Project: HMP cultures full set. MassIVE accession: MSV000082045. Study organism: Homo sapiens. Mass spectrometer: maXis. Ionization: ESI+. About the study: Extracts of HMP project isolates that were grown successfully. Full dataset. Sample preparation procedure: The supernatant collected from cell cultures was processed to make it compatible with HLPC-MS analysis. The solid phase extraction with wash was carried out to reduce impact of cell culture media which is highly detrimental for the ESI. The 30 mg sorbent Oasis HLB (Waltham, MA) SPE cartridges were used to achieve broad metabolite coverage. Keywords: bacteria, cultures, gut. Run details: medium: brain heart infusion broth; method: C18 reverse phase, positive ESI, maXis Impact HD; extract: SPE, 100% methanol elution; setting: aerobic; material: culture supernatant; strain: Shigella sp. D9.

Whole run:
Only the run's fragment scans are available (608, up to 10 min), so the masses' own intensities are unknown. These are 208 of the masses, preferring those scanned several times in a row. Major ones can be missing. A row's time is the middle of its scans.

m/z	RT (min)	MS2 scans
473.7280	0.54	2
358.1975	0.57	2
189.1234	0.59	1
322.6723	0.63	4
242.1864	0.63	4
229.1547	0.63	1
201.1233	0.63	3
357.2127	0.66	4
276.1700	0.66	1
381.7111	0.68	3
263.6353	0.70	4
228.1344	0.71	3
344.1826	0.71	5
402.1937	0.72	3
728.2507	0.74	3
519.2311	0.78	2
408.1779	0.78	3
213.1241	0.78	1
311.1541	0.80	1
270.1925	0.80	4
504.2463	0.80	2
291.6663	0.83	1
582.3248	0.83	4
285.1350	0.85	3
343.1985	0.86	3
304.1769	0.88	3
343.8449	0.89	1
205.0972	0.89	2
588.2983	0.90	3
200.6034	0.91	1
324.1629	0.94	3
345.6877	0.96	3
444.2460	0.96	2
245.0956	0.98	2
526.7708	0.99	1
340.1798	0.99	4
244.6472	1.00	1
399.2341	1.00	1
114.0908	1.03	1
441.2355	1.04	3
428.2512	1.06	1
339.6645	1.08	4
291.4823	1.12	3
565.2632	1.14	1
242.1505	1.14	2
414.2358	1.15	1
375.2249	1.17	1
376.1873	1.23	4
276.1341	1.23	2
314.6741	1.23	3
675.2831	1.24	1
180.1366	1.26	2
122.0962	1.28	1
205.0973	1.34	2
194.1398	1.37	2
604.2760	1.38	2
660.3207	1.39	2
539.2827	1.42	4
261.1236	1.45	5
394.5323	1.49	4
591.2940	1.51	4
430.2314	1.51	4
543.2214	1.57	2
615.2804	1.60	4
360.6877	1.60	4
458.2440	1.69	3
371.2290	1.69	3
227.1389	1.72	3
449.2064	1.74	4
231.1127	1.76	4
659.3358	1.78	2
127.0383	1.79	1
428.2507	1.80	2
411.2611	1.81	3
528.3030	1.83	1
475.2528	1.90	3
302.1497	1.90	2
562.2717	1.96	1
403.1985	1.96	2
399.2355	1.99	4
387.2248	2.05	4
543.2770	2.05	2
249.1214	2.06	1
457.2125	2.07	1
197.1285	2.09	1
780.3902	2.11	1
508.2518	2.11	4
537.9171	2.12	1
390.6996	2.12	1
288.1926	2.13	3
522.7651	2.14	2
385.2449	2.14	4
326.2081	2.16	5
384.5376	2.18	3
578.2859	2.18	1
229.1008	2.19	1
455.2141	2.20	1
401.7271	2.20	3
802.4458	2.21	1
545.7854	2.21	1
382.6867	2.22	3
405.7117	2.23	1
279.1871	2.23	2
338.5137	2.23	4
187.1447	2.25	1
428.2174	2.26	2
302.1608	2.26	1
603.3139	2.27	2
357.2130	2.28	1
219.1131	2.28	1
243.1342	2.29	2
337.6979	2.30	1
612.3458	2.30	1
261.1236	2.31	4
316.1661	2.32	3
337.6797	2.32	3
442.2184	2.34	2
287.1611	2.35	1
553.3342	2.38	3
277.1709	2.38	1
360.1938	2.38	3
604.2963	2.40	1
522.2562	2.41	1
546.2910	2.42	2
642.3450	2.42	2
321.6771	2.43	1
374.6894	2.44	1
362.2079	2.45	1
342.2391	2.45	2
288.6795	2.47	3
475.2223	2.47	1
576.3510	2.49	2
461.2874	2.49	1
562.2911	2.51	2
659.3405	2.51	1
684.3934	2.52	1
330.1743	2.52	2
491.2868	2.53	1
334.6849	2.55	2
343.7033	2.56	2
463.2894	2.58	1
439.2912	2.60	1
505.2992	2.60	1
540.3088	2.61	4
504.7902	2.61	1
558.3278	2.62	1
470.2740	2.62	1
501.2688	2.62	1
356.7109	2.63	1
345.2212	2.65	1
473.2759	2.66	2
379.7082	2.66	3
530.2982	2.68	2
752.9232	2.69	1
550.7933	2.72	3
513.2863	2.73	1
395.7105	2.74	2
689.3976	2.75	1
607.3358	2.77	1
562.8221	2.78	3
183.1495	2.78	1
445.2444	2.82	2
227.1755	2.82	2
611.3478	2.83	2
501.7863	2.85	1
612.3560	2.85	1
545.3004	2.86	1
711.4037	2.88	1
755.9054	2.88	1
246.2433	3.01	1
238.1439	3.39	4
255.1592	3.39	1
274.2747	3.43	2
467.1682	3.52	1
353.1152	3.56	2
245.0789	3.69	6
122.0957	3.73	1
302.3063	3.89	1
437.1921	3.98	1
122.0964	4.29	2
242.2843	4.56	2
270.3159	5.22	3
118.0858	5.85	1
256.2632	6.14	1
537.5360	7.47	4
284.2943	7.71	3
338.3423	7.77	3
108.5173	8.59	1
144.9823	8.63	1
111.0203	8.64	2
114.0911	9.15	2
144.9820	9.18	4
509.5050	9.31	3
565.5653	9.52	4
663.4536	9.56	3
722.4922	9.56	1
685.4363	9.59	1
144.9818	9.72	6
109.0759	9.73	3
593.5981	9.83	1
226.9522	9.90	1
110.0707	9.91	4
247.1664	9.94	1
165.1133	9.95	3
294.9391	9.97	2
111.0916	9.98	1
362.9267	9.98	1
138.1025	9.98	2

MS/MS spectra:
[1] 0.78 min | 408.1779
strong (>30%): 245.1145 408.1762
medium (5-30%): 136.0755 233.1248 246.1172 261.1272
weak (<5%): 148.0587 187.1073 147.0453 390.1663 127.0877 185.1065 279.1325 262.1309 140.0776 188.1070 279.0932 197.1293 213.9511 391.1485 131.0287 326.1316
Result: [M+H]+ of C19H25N3O7; probably Tyr-Pro-Glu, NC(Cc1ccc(O)cc1)C(=O)N1CCCC1C(=O)NC(CCC(=O)O)C(=O)O or a near isomer. Confidence 0.74.
Assigned peaks: 136.0755 C8H10NO+ | 245.1145 C13H15N3O2+• | 408.1762 C19H26N3O7+ (precursor)

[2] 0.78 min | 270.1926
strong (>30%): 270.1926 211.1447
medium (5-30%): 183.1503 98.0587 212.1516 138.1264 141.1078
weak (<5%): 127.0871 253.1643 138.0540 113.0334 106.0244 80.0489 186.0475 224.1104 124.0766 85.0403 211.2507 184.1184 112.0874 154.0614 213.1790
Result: [M+H]+ of C12H23N5O2; a weak lead is cyclo(L-Leu-Arg), CC(C)CC1NC(=O)C(CCCNC(=N)N)NC1=O or something close to it. Confidence 0.58. Likely class: Carboxylic acids and derivatives.
Assigned peaks: 80.0489 C5H6N+ | 85.0403 C3H5N2O+ | 113.0334 C4H5N2O2+ | 127.0871 C6H11N2O+ | 138.0540 C7H8NO2+ | 138.1264 C9H16N+ | 184.1184 C7H14N5O+ loss of C5H10O | 211.1447 C11H19N2O2+ loss of CH5N3 | 253.1643 C12H21N4O2+ loss of NH3 | 270.1926 C12H24N5O2+ (precursor)

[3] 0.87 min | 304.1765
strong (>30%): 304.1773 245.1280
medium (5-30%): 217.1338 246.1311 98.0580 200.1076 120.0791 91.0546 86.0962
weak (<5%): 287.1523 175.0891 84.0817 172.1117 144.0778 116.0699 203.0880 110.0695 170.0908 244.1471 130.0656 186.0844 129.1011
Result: [M+H]+ of C15H21N5O2; probably N=C(N)NCCCC1NC(=O)C(Cc2ccccc2)NC1=O or a near isomer. Confidence 0.75.
Assigned peaks: 84.0817 C5H10N+ | 86.0962 C5H12N+ | 91.0546 C7H7+ | 116.0699 C5H10NO2+ | 129.1011 C6H13N2O+ | 130.0656 C9H8N+ | 170.0908 C7H12N3O2+ | 172.1117 C12H14N+ | 200.1076 C13H14NO+ | 217.1338 C13H17N2O+ loss of C2H5N3O | 245.1280 C14H17N2O2+ loss of CH5N3 | 304.1773 C15H22N5O2+ (precursor)

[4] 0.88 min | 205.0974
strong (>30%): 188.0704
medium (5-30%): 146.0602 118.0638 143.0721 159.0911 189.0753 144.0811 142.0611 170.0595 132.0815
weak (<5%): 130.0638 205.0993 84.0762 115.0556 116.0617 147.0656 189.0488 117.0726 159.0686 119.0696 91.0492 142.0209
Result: [M+H]+ of Tryptophan (C11H12N2O2); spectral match. NC(Cc1c[nH]c2ccccc12)C(=O)O The spectrum does not separate it from O=C(O)CNCc1c[nH]c2ccccc12.
Assigned peaks: 91.0492 C2H7N2O2+ | 118.0638 C8H8N+ loss of C3H5NO2 | 130.0638 C9H8N+ loss of C2H5NO2 | 132.0815 C9H10N+ loss of C2H3NO2 | 144.0811 C10H10N+ loss of CH3NO2 | 146.0602 C9H8NO+ loss of C2H5NO | 159.0911 C10H11N2+ loss of CH2O2 | 170.0595 C11H8NO+ loss of H2O + NH3 | 188.0704 C11H10NO2+ loss of NH3

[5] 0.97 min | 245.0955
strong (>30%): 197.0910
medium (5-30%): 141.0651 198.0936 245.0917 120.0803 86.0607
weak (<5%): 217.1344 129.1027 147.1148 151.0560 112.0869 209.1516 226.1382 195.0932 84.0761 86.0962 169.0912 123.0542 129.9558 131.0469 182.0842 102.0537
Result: [M+H]+ of C10H16N2O3S; a weak lead is CSCCC1NC(=O)C2CC(O)CN2C1=O or something close to it. Confidence 0.60.
Assigned peaks: 86.0607 C4H8NO+ | 120.0803 C8H10N+ | 129.1027 C6H13N2O+ | 141.0651 C6H9N2O2+ | 197.0910 C9H13N2O3+ loss of CH4S

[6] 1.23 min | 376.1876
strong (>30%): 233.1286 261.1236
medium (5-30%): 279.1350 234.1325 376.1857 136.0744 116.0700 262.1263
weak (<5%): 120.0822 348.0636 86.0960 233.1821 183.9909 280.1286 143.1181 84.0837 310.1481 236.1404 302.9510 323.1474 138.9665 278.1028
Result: [M+H]+ of C19H25N3O5; probably Pro-Tyr-Pro, O=C(NC(Cc1ccc(O)cc1)C(=O)N1CCCC1C(=O)O)C1CCCN1 or a near isomer. Confidence 0.73.
Assigned peaks: 116.0700 C5H10NO2+ | 136.0744 C8H10NO+ | 233.1286 C13H17N2O2+ | 261.1236 C14H17N2O3+ | 376.1857 C19H26N3O5+ (precursor)

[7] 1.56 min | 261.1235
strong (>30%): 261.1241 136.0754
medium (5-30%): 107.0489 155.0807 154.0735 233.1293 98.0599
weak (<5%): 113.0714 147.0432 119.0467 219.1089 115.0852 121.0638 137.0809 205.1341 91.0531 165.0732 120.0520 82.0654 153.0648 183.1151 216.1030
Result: Level 3: C14H16N2O3 | [M+H]+ | cyclo(tyrosyl-prolyl) or isomer | O=C1C(Cc2ccc(O)cc2)N=C(O)C2CCCN12.
Assigned peaks: 98.0599 C5H8NO+ | 107.0489 C7H7O+ | 113.0714 C5H9N2O+ | 136.0754 C8H10NO+ | 147.0432 C9H7O2+ | 154.0735 C7H10N2O2+• | 155.0807 C7H11N2O2+ | 233.1293 C13H17N2O2+ loss of CO | 261.1241 C14H17N2O3+ (precursor)

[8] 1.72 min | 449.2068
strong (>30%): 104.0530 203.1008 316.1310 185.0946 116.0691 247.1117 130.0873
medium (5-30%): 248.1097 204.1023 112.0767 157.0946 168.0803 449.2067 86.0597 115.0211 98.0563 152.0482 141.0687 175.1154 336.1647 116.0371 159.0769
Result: [M+H]+ of C18H32N4O7S; probably CSCCC(NC(=O)C(NC(=O)C(N)C(C)O)C(C)O)C(=O)N1CCCC1C(=O)O or a near isomer. Confidence 0.74.
Assigned peaks: 86.0597 C4H8NO+ | 104.0530 C4H10NS+ | 115.0211 C5H7OS+ | 141.0687 C11H9+ | 159.0769 C6H11N2O3+ | 175.1154 C9H19OS+ | 185.0946 C13H13O+ | 203.1008 C8H15N2O4+ | 247.1117 C10H19N2O3S+ | 316.1310 C13H22N3O4S+ | 449.2067 C18H33N4O7S+ (precursor)

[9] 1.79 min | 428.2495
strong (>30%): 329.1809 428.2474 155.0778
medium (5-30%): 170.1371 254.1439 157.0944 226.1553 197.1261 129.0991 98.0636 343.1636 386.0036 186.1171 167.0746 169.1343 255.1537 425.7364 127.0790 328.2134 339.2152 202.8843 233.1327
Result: [M+H]+ of C19H33N5O6; probably CC(C)C(N)C(=O)N1CCCC1C(=O)NCC(=O)NC(C(=O)NCC(=O)O)C(C)C or a near isomer. Confidence 0.71.
Assigned peaks: 169.1343 C9H17N2O+ | 197.1261 C8H15N5O+• | 226.1553 C11H20N3O2+ | 254.1439 C7H20N5O5+ | 255.1537 C9H23N2O6+ | 329.1809 C14H25N4O5+ loss of C5H9NO | 339.2152 C17H29N3O4+• | 428.2474 C19H34N5O6+ (precursor)

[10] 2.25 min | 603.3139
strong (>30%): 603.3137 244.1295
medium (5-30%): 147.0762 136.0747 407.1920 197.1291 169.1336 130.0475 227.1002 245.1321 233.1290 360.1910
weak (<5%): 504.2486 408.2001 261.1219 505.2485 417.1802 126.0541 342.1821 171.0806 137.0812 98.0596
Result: [M+H]+ of C29H42N6O8; probably CC(C)C(N)C(=O)N1CCCC1C(=O)NC(Cc1ccc(O)cc1)C(=O)N1CCCC1C(=O)NC(CCC(N)=O)C(=O)O or a near isomer. Confidence 0.76. Likely class: Polypeptides.
Assigned peaks: 126.0541 C6H8NO2+ | 136.0747 C8H10NO+ | 147.0762 C5H11N2O3+ | 169.1336 C9H17N2O+ | 197.1291 C10H17N2O2+ | 233.1290 C13H17N2O2+ | 244.1295 C10H18N3O4+ | 261.1219 C14H17N2O3+ | 360.1910 C19H26N3O4+ | 407.1920 C19H27N4O6+ | 603.3137 C29H43N6O8+ (precursor)

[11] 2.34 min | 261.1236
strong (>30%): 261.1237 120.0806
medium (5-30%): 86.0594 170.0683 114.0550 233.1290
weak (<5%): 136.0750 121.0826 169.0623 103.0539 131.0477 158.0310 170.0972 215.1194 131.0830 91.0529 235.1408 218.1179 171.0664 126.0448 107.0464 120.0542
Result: C14H16N2O3, [M+H]+: cyclo(Phe-4-Hyp) or an isomer (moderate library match). O=C1NC(Cc2ccccc2)C(=O)N2CC(O)CC12.
Assigned peaks: 103.0539 C8H7+ | 114.0550 C5H8NO2+ | 120.0806 C8H10N+ | 131.0477 C9H7O+ | 170.0683 C7H10N2O3+• | 233.1290 C13H17N2O2+ loss of CO | 261.1237 C14H17N2O3+ (precursor)

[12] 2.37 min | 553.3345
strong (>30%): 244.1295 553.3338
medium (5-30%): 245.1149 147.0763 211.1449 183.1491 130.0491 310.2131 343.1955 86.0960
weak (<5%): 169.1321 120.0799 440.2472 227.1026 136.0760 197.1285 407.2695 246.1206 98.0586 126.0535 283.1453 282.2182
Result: [M+H]+ of C26H44N6O7; a weak lead is CC(C)CC(N)C(=O)N1CCCC1C(=O)NC(C(=O)N1CCCC1C(=O)NC(CCC(N)=O)C(=O)O)C(C)C or something close to it. Confidence 0.58.
Assigned peaks: 86.0960 C5H12N+ | 120.0799 C8H10N+ | 130.0491 C5H8NO3+ | 147.0763 C5H11N2O3+ | 169.1321 C9H17N2O+ | 183.1491 C10H19N2O+ | 211.1449 C11H19N2O2+ | 244.1295 C10H18N3O4+ | 343.1955 C15H27N4O5+ | 440.2472 C20H34N5O6+ | 553.3338 C26H45N6O7+ (precursor)

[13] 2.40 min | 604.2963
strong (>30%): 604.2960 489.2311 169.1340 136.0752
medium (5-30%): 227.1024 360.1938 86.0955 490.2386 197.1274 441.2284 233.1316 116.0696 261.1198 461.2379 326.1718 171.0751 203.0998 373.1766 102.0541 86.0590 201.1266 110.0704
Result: [M+H]+ of C29H41N5O9; a weak lead is beta-casochemotide-1, CC(C)C(NC(=O)C1CCCN1C(=O)C(N)Cc1ccc(O)cc1)C(=O)NC(CCC(=O)O)C(=O)N1CCCC1C(=O)O or something close to it. Confidence 0.52. Likely class: Polypeptides.
Assigned peaks: 86.0590 C4H8NO+ | 86.0955 C5H12N+ | 102.0541 C4H8NO2+ | 110.0704 C5H8N3+ | 116.0696 C5H10NO2+ | 136.0752 C8H10NO+ | 169.1340 C9H17N2O+ | 171.0751 C7H11N2O3+ | 197.1274 C10H17N2O2+ | 201.1266 C14H17O+ | 227.1024 C10H15N2O4+ | 233.1316 C18H17+ | 373.1766 C20H25N2O5+ | 461.2379 C23H33N4O6+ | 489.2311 C24H33N4O7+ | 490.2386 C26H36NO8+ | 604.2960 C29H42N5O9+ (precursor)

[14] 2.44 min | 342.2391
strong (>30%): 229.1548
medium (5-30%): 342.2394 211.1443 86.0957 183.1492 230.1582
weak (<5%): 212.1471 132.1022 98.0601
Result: Neutral formula C17H31N3O4 ([M+H]+); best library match diprotin A, SMILES CCC(C)C(N)C(=O)N1CCCC1C(=O)NC(C(=O)O)C(C)CC. No standard was run, so an isomer is possible.
Assigned peaks: 86.0957 C5H12N+ | 98.0601 C5H8NO+ | 132.1022 C6H14NO2+ | 183.1492 C10H19N2O+ | 211.1443 C11H19N2O2+ | 229.1548 C11H21N2O3+ | 342.2394 C17H32N3O4+ (precursor)

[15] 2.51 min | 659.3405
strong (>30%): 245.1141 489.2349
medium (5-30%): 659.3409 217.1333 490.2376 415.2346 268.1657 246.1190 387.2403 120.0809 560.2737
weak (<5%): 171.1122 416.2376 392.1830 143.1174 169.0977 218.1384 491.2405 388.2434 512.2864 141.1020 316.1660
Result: [M+H]+ of C32H46N6O9; probably CC(NC(=O)C(N)C(C)C)C(=O)N1CCCC1C(=O)NC(Cc1ccccc1)C(=O)N1CCCC1C(=O)NC(CCC(=O)O)C(=O)O or a near isomer. Confidence 0.79. Likely class: Carboxylic acids and derivatives.
Assigned peaks: 120.0809 C8H10N+ | 143.1174 C7H15N2O+ | 171.1122 C8H15N2O2+ | 217.1333 C13H17N2O+ | 268.1657 C13H22N3O3+ | 659.3409 C32H47N6O9+ (precursor)

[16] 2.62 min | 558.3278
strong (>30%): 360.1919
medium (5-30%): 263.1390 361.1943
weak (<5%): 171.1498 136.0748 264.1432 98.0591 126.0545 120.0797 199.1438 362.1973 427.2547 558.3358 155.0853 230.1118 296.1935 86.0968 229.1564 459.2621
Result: [M+H]+ of C29H43N5O6; probably CC(C)C(N)C(=O)NC(C(=O)N1CCCC1C(=O)N1CCCC1C(=O)NC(Cc1ccccc1)C(=O)O)C(C)C or a near isomer. Confidence 0.78.
Assigned peaks: 171.1498 C9H19N2O+ | 263.1390 C14H19N2O3+ | 360.1919 C19H26N3O4+

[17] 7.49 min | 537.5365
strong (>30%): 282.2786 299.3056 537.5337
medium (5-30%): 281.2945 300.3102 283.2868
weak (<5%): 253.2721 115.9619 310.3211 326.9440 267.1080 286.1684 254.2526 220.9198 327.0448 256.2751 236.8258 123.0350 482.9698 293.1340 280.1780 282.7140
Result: [M+H]+ of C34H68N2O2; a weak lead is N-[2-(hexadecanoylamino)ethyl]hexadecanamide, CCCCCCCCCCCCCCCC(=O)NCCNC(=O)CCCCCCCCCCCCCCC or something close to it. Confidence 0.67. Likely class: Fatty Acyls.
Assigned peaks: 281.2945 C18H37N2+ | 282.2786 C18H36NO+ | 299.3056 C18H39N2O+ | 537.5337 C34H69N2O2+ (precursor)

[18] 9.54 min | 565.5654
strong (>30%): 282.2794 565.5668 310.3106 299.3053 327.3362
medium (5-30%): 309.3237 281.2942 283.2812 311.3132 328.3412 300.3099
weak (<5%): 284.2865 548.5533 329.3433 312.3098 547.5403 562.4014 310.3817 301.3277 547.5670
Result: [M+H]+ of C36H72N2O2; probably N-[2-(hexadecanoylamino)ethyl]octadecanamide, CCCCCCCCCCCCCCCCCC(=O)NCCNC(=O)CCCCCCCCCCCCCCC or a near isomer. Confidence 0.73.
Assigned peaks: 281.2942 C18H37N2+ | 282.2794 C18H36NO+ | 299.3053 C18H39N2O+ | 309.3237 C20H41N2+ | 310.3106 C20H40NO+ | 327.3362 C20H43N2O+ | 565.5668 C36H73N2O2+ (precursor)

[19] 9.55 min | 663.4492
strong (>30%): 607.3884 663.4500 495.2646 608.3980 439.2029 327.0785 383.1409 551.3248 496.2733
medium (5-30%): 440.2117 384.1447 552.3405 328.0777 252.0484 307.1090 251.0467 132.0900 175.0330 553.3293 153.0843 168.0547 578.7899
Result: Level 3: C42H63O4P | [M+H]+ | Tris(2,4-di-tert-butylphenyl)phosphate or isomer | CC(C)(C)c1ccc(OP(=O)(Oc2ccc(C(C)(C)C)cc2C(C)(C)C)Oc2ccc(C(C)(C)C)cc2C(C)(C)C)c(C(C)(C)C)c1.
Assigned peaks: 383.1409 C22H24O4P+ | 439.2029 C26H32O4P+ | 440.2117 C26H33O4P+• | 495.2646 C30H40O4P+ | 496.2733 C30H41O4P+• | 551.3248 C34H48O4P+ | 607.3884 C38H56O4P+ loss of C4H8 | 608.3980 C38H57O4P+• | 663.4500 C42H64O4P+ (precursor)

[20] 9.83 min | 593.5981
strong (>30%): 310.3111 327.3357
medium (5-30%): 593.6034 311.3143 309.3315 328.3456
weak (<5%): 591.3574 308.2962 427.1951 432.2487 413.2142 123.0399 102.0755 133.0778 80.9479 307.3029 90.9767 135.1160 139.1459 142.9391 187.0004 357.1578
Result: [M+H]+ of C38H76N2O2; a weak lead is CCCCCCCCCCCCCCCCCC(=O)NCCNC(=O)CCCCCCCCCCCCCCCCC or something close to it. This scan alone may not settle the call. Confidence 0.61.
Assigned peaks: 310.3111 C20H40NO+ | 327.3357 C20H43N2O+

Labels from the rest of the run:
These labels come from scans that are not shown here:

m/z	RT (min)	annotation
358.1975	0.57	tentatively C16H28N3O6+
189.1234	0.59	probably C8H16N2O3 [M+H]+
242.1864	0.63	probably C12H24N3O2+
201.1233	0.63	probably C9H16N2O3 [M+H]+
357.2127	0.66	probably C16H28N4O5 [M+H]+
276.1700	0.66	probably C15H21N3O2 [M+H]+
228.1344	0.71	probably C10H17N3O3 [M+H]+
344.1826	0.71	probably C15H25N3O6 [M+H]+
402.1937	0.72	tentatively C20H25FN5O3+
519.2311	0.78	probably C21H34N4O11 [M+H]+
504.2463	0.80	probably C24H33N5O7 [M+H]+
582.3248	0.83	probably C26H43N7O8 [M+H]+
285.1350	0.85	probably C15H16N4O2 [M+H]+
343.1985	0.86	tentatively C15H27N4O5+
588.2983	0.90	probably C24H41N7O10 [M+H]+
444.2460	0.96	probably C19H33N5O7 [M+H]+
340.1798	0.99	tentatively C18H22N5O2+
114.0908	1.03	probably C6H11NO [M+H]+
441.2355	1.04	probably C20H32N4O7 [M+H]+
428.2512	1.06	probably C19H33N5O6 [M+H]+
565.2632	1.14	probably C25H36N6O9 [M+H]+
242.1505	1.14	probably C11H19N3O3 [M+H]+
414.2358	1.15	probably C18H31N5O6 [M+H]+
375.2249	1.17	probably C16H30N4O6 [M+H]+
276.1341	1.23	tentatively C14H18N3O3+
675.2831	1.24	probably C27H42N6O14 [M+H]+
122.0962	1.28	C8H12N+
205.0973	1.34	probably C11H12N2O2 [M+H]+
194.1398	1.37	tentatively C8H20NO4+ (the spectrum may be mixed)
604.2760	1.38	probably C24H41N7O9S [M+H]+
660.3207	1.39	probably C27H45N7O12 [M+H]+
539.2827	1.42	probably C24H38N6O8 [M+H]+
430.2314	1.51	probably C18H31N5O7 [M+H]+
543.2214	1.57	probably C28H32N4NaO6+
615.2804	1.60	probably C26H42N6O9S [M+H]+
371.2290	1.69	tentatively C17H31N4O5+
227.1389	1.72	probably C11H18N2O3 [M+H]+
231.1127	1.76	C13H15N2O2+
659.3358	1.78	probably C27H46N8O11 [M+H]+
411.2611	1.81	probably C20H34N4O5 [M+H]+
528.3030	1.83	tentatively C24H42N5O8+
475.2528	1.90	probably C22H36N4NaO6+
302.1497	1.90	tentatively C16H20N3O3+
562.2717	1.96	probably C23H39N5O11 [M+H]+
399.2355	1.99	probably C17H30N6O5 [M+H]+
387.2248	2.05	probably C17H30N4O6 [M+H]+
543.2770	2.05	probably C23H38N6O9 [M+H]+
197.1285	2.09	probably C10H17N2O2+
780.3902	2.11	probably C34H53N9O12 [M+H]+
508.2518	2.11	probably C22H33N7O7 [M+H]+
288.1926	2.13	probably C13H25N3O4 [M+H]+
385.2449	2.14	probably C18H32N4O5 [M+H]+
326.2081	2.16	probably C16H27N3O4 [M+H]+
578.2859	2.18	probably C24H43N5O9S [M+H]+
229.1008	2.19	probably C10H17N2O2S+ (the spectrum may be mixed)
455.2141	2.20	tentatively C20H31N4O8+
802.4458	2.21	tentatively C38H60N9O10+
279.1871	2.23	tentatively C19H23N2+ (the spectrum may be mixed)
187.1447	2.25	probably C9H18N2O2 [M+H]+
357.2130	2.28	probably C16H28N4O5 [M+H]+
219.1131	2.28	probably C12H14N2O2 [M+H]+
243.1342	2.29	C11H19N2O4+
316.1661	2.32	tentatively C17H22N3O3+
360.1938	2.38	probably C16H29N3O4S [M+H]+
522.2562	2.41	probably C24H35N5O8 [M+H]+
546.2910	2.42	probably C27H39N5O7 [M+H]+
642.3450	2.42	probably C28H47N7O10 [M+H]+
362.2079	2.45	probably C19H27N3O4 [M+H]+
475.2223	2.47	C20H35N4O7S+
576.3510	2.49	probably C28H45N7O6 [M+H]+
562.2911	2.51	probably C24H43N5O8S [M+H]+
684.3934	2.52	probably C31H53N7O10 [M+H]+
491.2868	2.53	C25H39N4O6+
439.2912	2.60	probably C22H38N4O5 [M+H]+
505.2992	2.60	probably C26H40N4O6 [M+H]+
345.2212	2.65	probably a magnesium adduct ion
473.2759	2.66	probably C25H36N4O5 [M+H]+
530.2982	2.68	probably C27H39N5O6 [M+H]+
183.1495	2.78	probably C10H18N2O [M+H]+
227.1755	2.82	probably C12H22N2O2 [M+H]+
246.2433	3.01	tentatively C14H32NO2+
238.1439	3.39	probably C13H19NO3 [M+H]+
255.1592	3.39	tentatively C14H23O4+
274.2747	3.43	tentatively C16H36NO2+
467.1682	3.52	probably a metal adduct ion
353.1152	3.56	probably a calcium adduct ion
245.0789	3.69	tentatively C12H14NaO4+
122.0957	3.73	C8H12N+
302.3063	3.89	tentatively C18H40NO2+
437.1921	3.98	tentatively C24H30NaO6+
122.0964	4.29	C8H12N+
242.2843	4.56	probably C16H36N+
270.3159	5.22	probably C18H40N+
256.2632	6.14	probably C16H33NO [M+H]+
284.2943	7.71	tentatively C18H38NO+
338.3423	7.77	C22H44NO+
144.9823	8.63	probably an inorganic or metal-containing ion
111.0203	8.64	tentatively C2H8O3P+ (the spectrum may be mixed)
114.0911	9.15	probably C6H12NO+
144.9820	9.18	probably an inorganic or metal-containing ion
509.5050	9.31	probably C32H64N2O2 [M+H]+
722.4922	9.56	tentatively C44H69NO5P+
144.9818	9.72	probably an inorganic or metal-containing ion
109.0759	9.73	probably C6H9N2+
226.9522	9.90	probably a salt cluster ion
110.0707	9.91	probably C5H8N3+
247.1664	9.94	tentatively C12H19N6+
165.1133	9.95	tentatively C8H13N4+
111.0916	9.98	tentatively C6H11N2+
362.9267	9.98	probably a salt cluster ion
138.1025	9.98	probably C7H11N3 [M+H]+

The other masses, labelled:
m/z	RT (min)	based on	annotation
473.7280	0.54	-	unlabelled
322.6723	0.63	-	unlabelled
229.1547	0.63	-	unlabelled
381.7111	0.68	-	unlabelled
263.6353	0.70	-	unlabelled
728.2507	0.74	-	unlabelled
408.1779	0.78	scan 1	likely Tyr-Pro-Glu or an isomer, C19H25N3O7 [M+H]+
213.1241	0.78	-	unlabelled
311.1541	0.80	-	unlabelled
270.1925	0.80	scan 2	tentatively cyclo(L-Leu-Arg) or an isomer, C12H23N5O2 [M+H]+
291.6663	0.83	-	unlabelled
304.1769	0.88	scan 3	likely N=C(N)NCCCC1NC(=O)C(Cc2ccccc2)NC1=O or an isomer, C15H21N5O2 [M+H]+
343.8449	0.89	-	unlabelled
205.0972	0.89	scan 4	putatively Tryptophan or an isomer, C11H12N2O2 [M+H]+
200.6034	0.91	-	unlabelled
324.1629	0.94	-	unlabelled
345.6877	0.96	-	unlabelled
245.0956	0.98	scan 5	tentatively CSCCC1NC(=O)C2CC(O)CN2C1=O or an isomer, C10H16N2O3S [M+H]+
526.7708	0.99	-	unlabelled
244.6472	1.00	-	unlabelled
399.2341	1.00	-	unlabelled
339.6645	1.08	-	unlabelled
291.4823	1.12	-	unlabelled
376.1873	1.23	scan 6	likely Pro-Tyr-Pro or an isomer, C19H25N3O5 [M+H]+
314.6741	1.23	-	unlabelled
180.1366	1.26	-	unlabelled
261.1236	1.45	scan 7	tentatively cyclo(tyrosyl-prolyl) or an isomer, C14H16N2O3 [M+H]+
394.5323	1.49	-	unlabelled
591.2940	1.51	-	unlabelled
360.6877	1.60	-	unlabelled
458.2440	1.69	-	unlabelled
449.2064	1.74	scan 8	likely CSCCC(NC(=O)C(NC(=O)C(N)C(C)O)C(C)O)C(=O)N1CCCC1C(=O)O or an isomer, C18H32N4O7S [M+H]+
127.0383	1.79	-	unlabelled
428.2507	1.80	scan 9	likely CC(C)C(N)C(=O)N1CCCC1C(=O)NCC(=O)NC(C(=O)NCC(=O)O)C(C)C or an isomer, C19H33N5O6 [M+H]+
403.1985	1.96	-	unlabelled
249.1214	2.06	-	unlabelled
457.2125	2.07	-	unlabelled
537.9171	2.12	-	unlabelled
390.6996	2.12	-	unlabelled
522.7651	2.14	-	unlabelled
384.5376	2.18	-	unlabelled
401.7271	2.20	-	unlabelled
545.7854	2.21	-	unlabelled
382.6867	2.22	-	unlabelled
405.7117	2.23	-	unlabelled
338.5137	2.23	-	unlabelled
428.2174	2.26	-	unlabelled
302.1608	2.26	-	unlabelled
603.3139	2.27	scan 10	likely CC(C)C(N)C(=O)N1CCCC1C(=O)NC(Cc1ccc(O)cc1)C(=O)N1CCCC1C(=O)NC(CCC(N)=O)C(=O)O or an isomer, C29H42N6O8 [M+H]+
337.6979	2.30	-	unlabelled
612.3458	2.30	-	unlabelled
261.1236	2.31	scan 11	tentatively cyclo(Phe-4-Hyp) or an isomer, C14H16N2O3 [M+H]+
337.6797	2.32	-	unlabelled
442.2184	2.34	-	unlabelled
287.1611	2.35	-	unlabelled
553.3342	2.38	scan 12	tentatively CC(C)CC(N)C(=O)N1CCCC1C(=O)NC(C(=O)N1CCCC1C(=O)NC(CCC(N)=O)C(=O)O)C(C)C or an isomer, C26H44N6O7 [M+H]+
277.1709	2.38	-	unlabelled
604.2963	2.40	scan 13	tentatively beta-casochemotide-1 or an isomer, C29H41N5O9 [M+H]+
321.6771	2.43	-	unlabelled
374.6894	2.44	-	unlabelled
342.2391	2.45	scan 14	putatively diprotin A or an isomer, C17H31N3O4 [M+H]+
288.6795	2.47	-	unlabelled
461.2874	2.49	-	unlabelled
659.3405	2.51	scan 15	likely CC(NC(=O)C(N)C(C)C)C(=O)N1CCCC1C(=O)NC(Cc1ccccc1)C(=O)N1CCCC1C(=O)NC(CCC(=O)O)C(=O)O or an isomer, C32H46N6O9 [M+H]+
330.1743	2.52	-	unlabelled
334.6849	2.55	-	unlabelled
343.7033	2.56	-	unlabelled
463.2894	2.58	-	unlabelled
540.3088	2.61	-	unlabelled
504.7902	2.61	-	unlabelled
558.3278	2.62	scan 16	likely CC(C)C(N)C(=O)NC(C(=O)N1CCCC1C(=O)N1CCCC1C(=O)NC(Cc1ccccc1)C(=O)O)C(C)C or an isomer, C29H43N5O6 [M+H]+
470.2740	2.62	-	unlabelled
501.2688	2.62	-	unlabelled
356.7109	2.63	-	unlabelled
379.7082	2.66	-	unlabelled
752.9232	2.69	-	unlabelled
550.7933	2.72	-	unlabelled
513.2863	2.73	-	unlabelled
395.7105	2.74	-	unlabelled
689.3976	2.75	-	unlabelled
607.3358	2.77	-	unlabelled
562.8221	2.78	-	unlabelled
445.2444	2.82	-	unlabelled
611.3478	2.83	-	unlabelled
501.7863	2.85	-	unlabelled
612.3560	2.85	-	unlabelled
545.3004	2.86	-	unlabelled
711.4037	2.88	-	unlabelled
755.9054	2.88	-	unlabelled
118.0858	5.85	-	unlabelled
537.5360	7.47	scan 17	tentatively N-[2-(hexadecanoylamino)ethyl]hexadecanamide or an isomer, C34H68N2O2 [M+H]+, usually a lab contaminant
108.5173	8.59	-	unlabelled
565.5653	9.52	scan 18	likely N-[2-(hexadecanoylamino)ethyl]octadecanamide or an isomer, C36H72N2O2 [M+H]+, usually a lab contaminant
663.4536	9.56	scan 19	tentatively Tris(2,4-di-tert-butylphenyl)phosphate or an isomer, C42H63O4P [M+H]+, usually a lab contaminant
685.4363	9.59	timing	probably [M+Na]+ of the molecule that gives 663.4536 (tentatively Tris(2,4-di-tert-butylphenyl)phosphate or an isomer), usually a lab contaminant
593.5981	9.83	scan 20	tentatively CCCCCCCCCCCCCCCCCC(=O)NCCNC(=O)CCCCCCCCCCCCCCCCC or an isomer, C38H76N2O2 [M+H]+, usually a lab contaminant
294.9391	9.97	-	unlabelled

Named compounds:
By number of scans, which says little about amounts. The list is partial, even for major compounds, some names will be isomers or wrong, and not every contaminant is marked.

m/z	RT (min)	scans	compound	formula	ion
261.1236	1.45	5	tentatively cyclo(tyrosyl-prolyl) or an isomer	C14H16N2O3	[M+H]+
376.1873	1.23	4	likely Pro-Tyr-Pro or an isomer	C19H25N3O5	[M+H]+
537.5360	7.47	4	tentatively N-[2-(hexadecanoylamino)ethyl]hexadecanamide or an isomer, usually a lab contaminant	C34H68N2O2	[M+H]+
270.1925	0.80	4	tentatively cyclo(L-Leu-Arg) or an isomer	C12H23N5O2	[M+H]+
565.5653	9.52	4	likely N-[2-(hexadecanoylamino)ethyl]octadecanamide or an isomer, usually a lab contaminant	C36H72N2O2	[M+H]+
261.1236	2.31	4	tentatively cyclo(Phe-4-Hyp) or an isomer	C14H16N2O3	[M+H]+
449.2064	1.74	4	likely CSCCC(NC(=O)C(NC(=O)C(N)C(C)O)C(C)O)C(=O)N1CCCC1C(=O)O or an isomer	C18H32N4O7S	[M+H]+
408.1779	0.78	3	likely Tyr-Pro-Glu or an isomer	C19H25N3O7	[M+H]+
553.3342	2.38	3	tentatively CC(C)CC(N)C(=O)N1CCCC1C(=O)NC(C(=O)N1CCCC1C(=O)NC(CCC(N)=O)C(=O)O)C(C)C or an isomer	C26H44N6O7	[M+H]+
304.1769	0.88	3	likely N=C(N)NCCCC1NC(=O)C(Cc2ccccc2)NC1=O or an isomer	C15H21N5O2	[M+H]+
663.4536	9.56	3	tentatively Tris(2,4-di-tert-butylphenyl)phosphate or an isomer, usually a lab contaminant	C42H63O4P	[M+H]+
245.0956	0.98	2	tentatively CSCCC1NC(=O)C2CC(O)CN2C1=O or an isomer	C10H16N2O3S	[M+H]+
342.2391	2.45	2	putatively diprotin A or an isomer	C17H31N3O4	[M+H]+
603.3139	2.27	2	likely CC(C)C(N)C(=O)N1CCCC1C(=O)NC(Cc1ccc(O)cc1)C(=O)N1CCCC1C(=O)NC(CCC(N)=O)C(=O)O or an isomer	C29H42N6O8	[M+H]+
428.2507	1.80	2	likely CC(C)C(N)C(=O)N1CCCC1C(=O)NCC(=O)NC(C(=O)NCC(=O)O)C(C)C or an isomer	C19H33N5O6	[M+H]+
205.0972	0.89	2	putatively Tryptophan or an isomer	C11H12N2O2	[M+H]+
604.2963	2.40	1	tentatively beta-casochemotide-1 or an isomer	C29H41N5O9	[M+H]+
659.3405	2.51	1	likely CC(NC(=O)C(N)C(C)C)C(=O)N1CCCC1C(=O)NC(Cc1ccccc1)C(=O)N1CCCC1C(=O)NC(CCC(=O)O)C(=O)O or an isomer	C32H46N6O9	[M+H]+
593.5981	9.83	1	tentatively CCCCCCCCCCCCCCCCCC(=O)NCCNC(=O)CCCCCCCCCCCCCCCCC or an isomer, usually a lab contaminant	C38H76N2O2	[M+H]+
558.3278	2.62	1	likely CC(C)C(N)C(=O)NC(C(=O)N1CCCC1C(=O)N1CCCC1C(=O)NC(Cc1ccccc1)C(=O)O)C(C)C or an isomer	C29H43N5O6	[M+H]+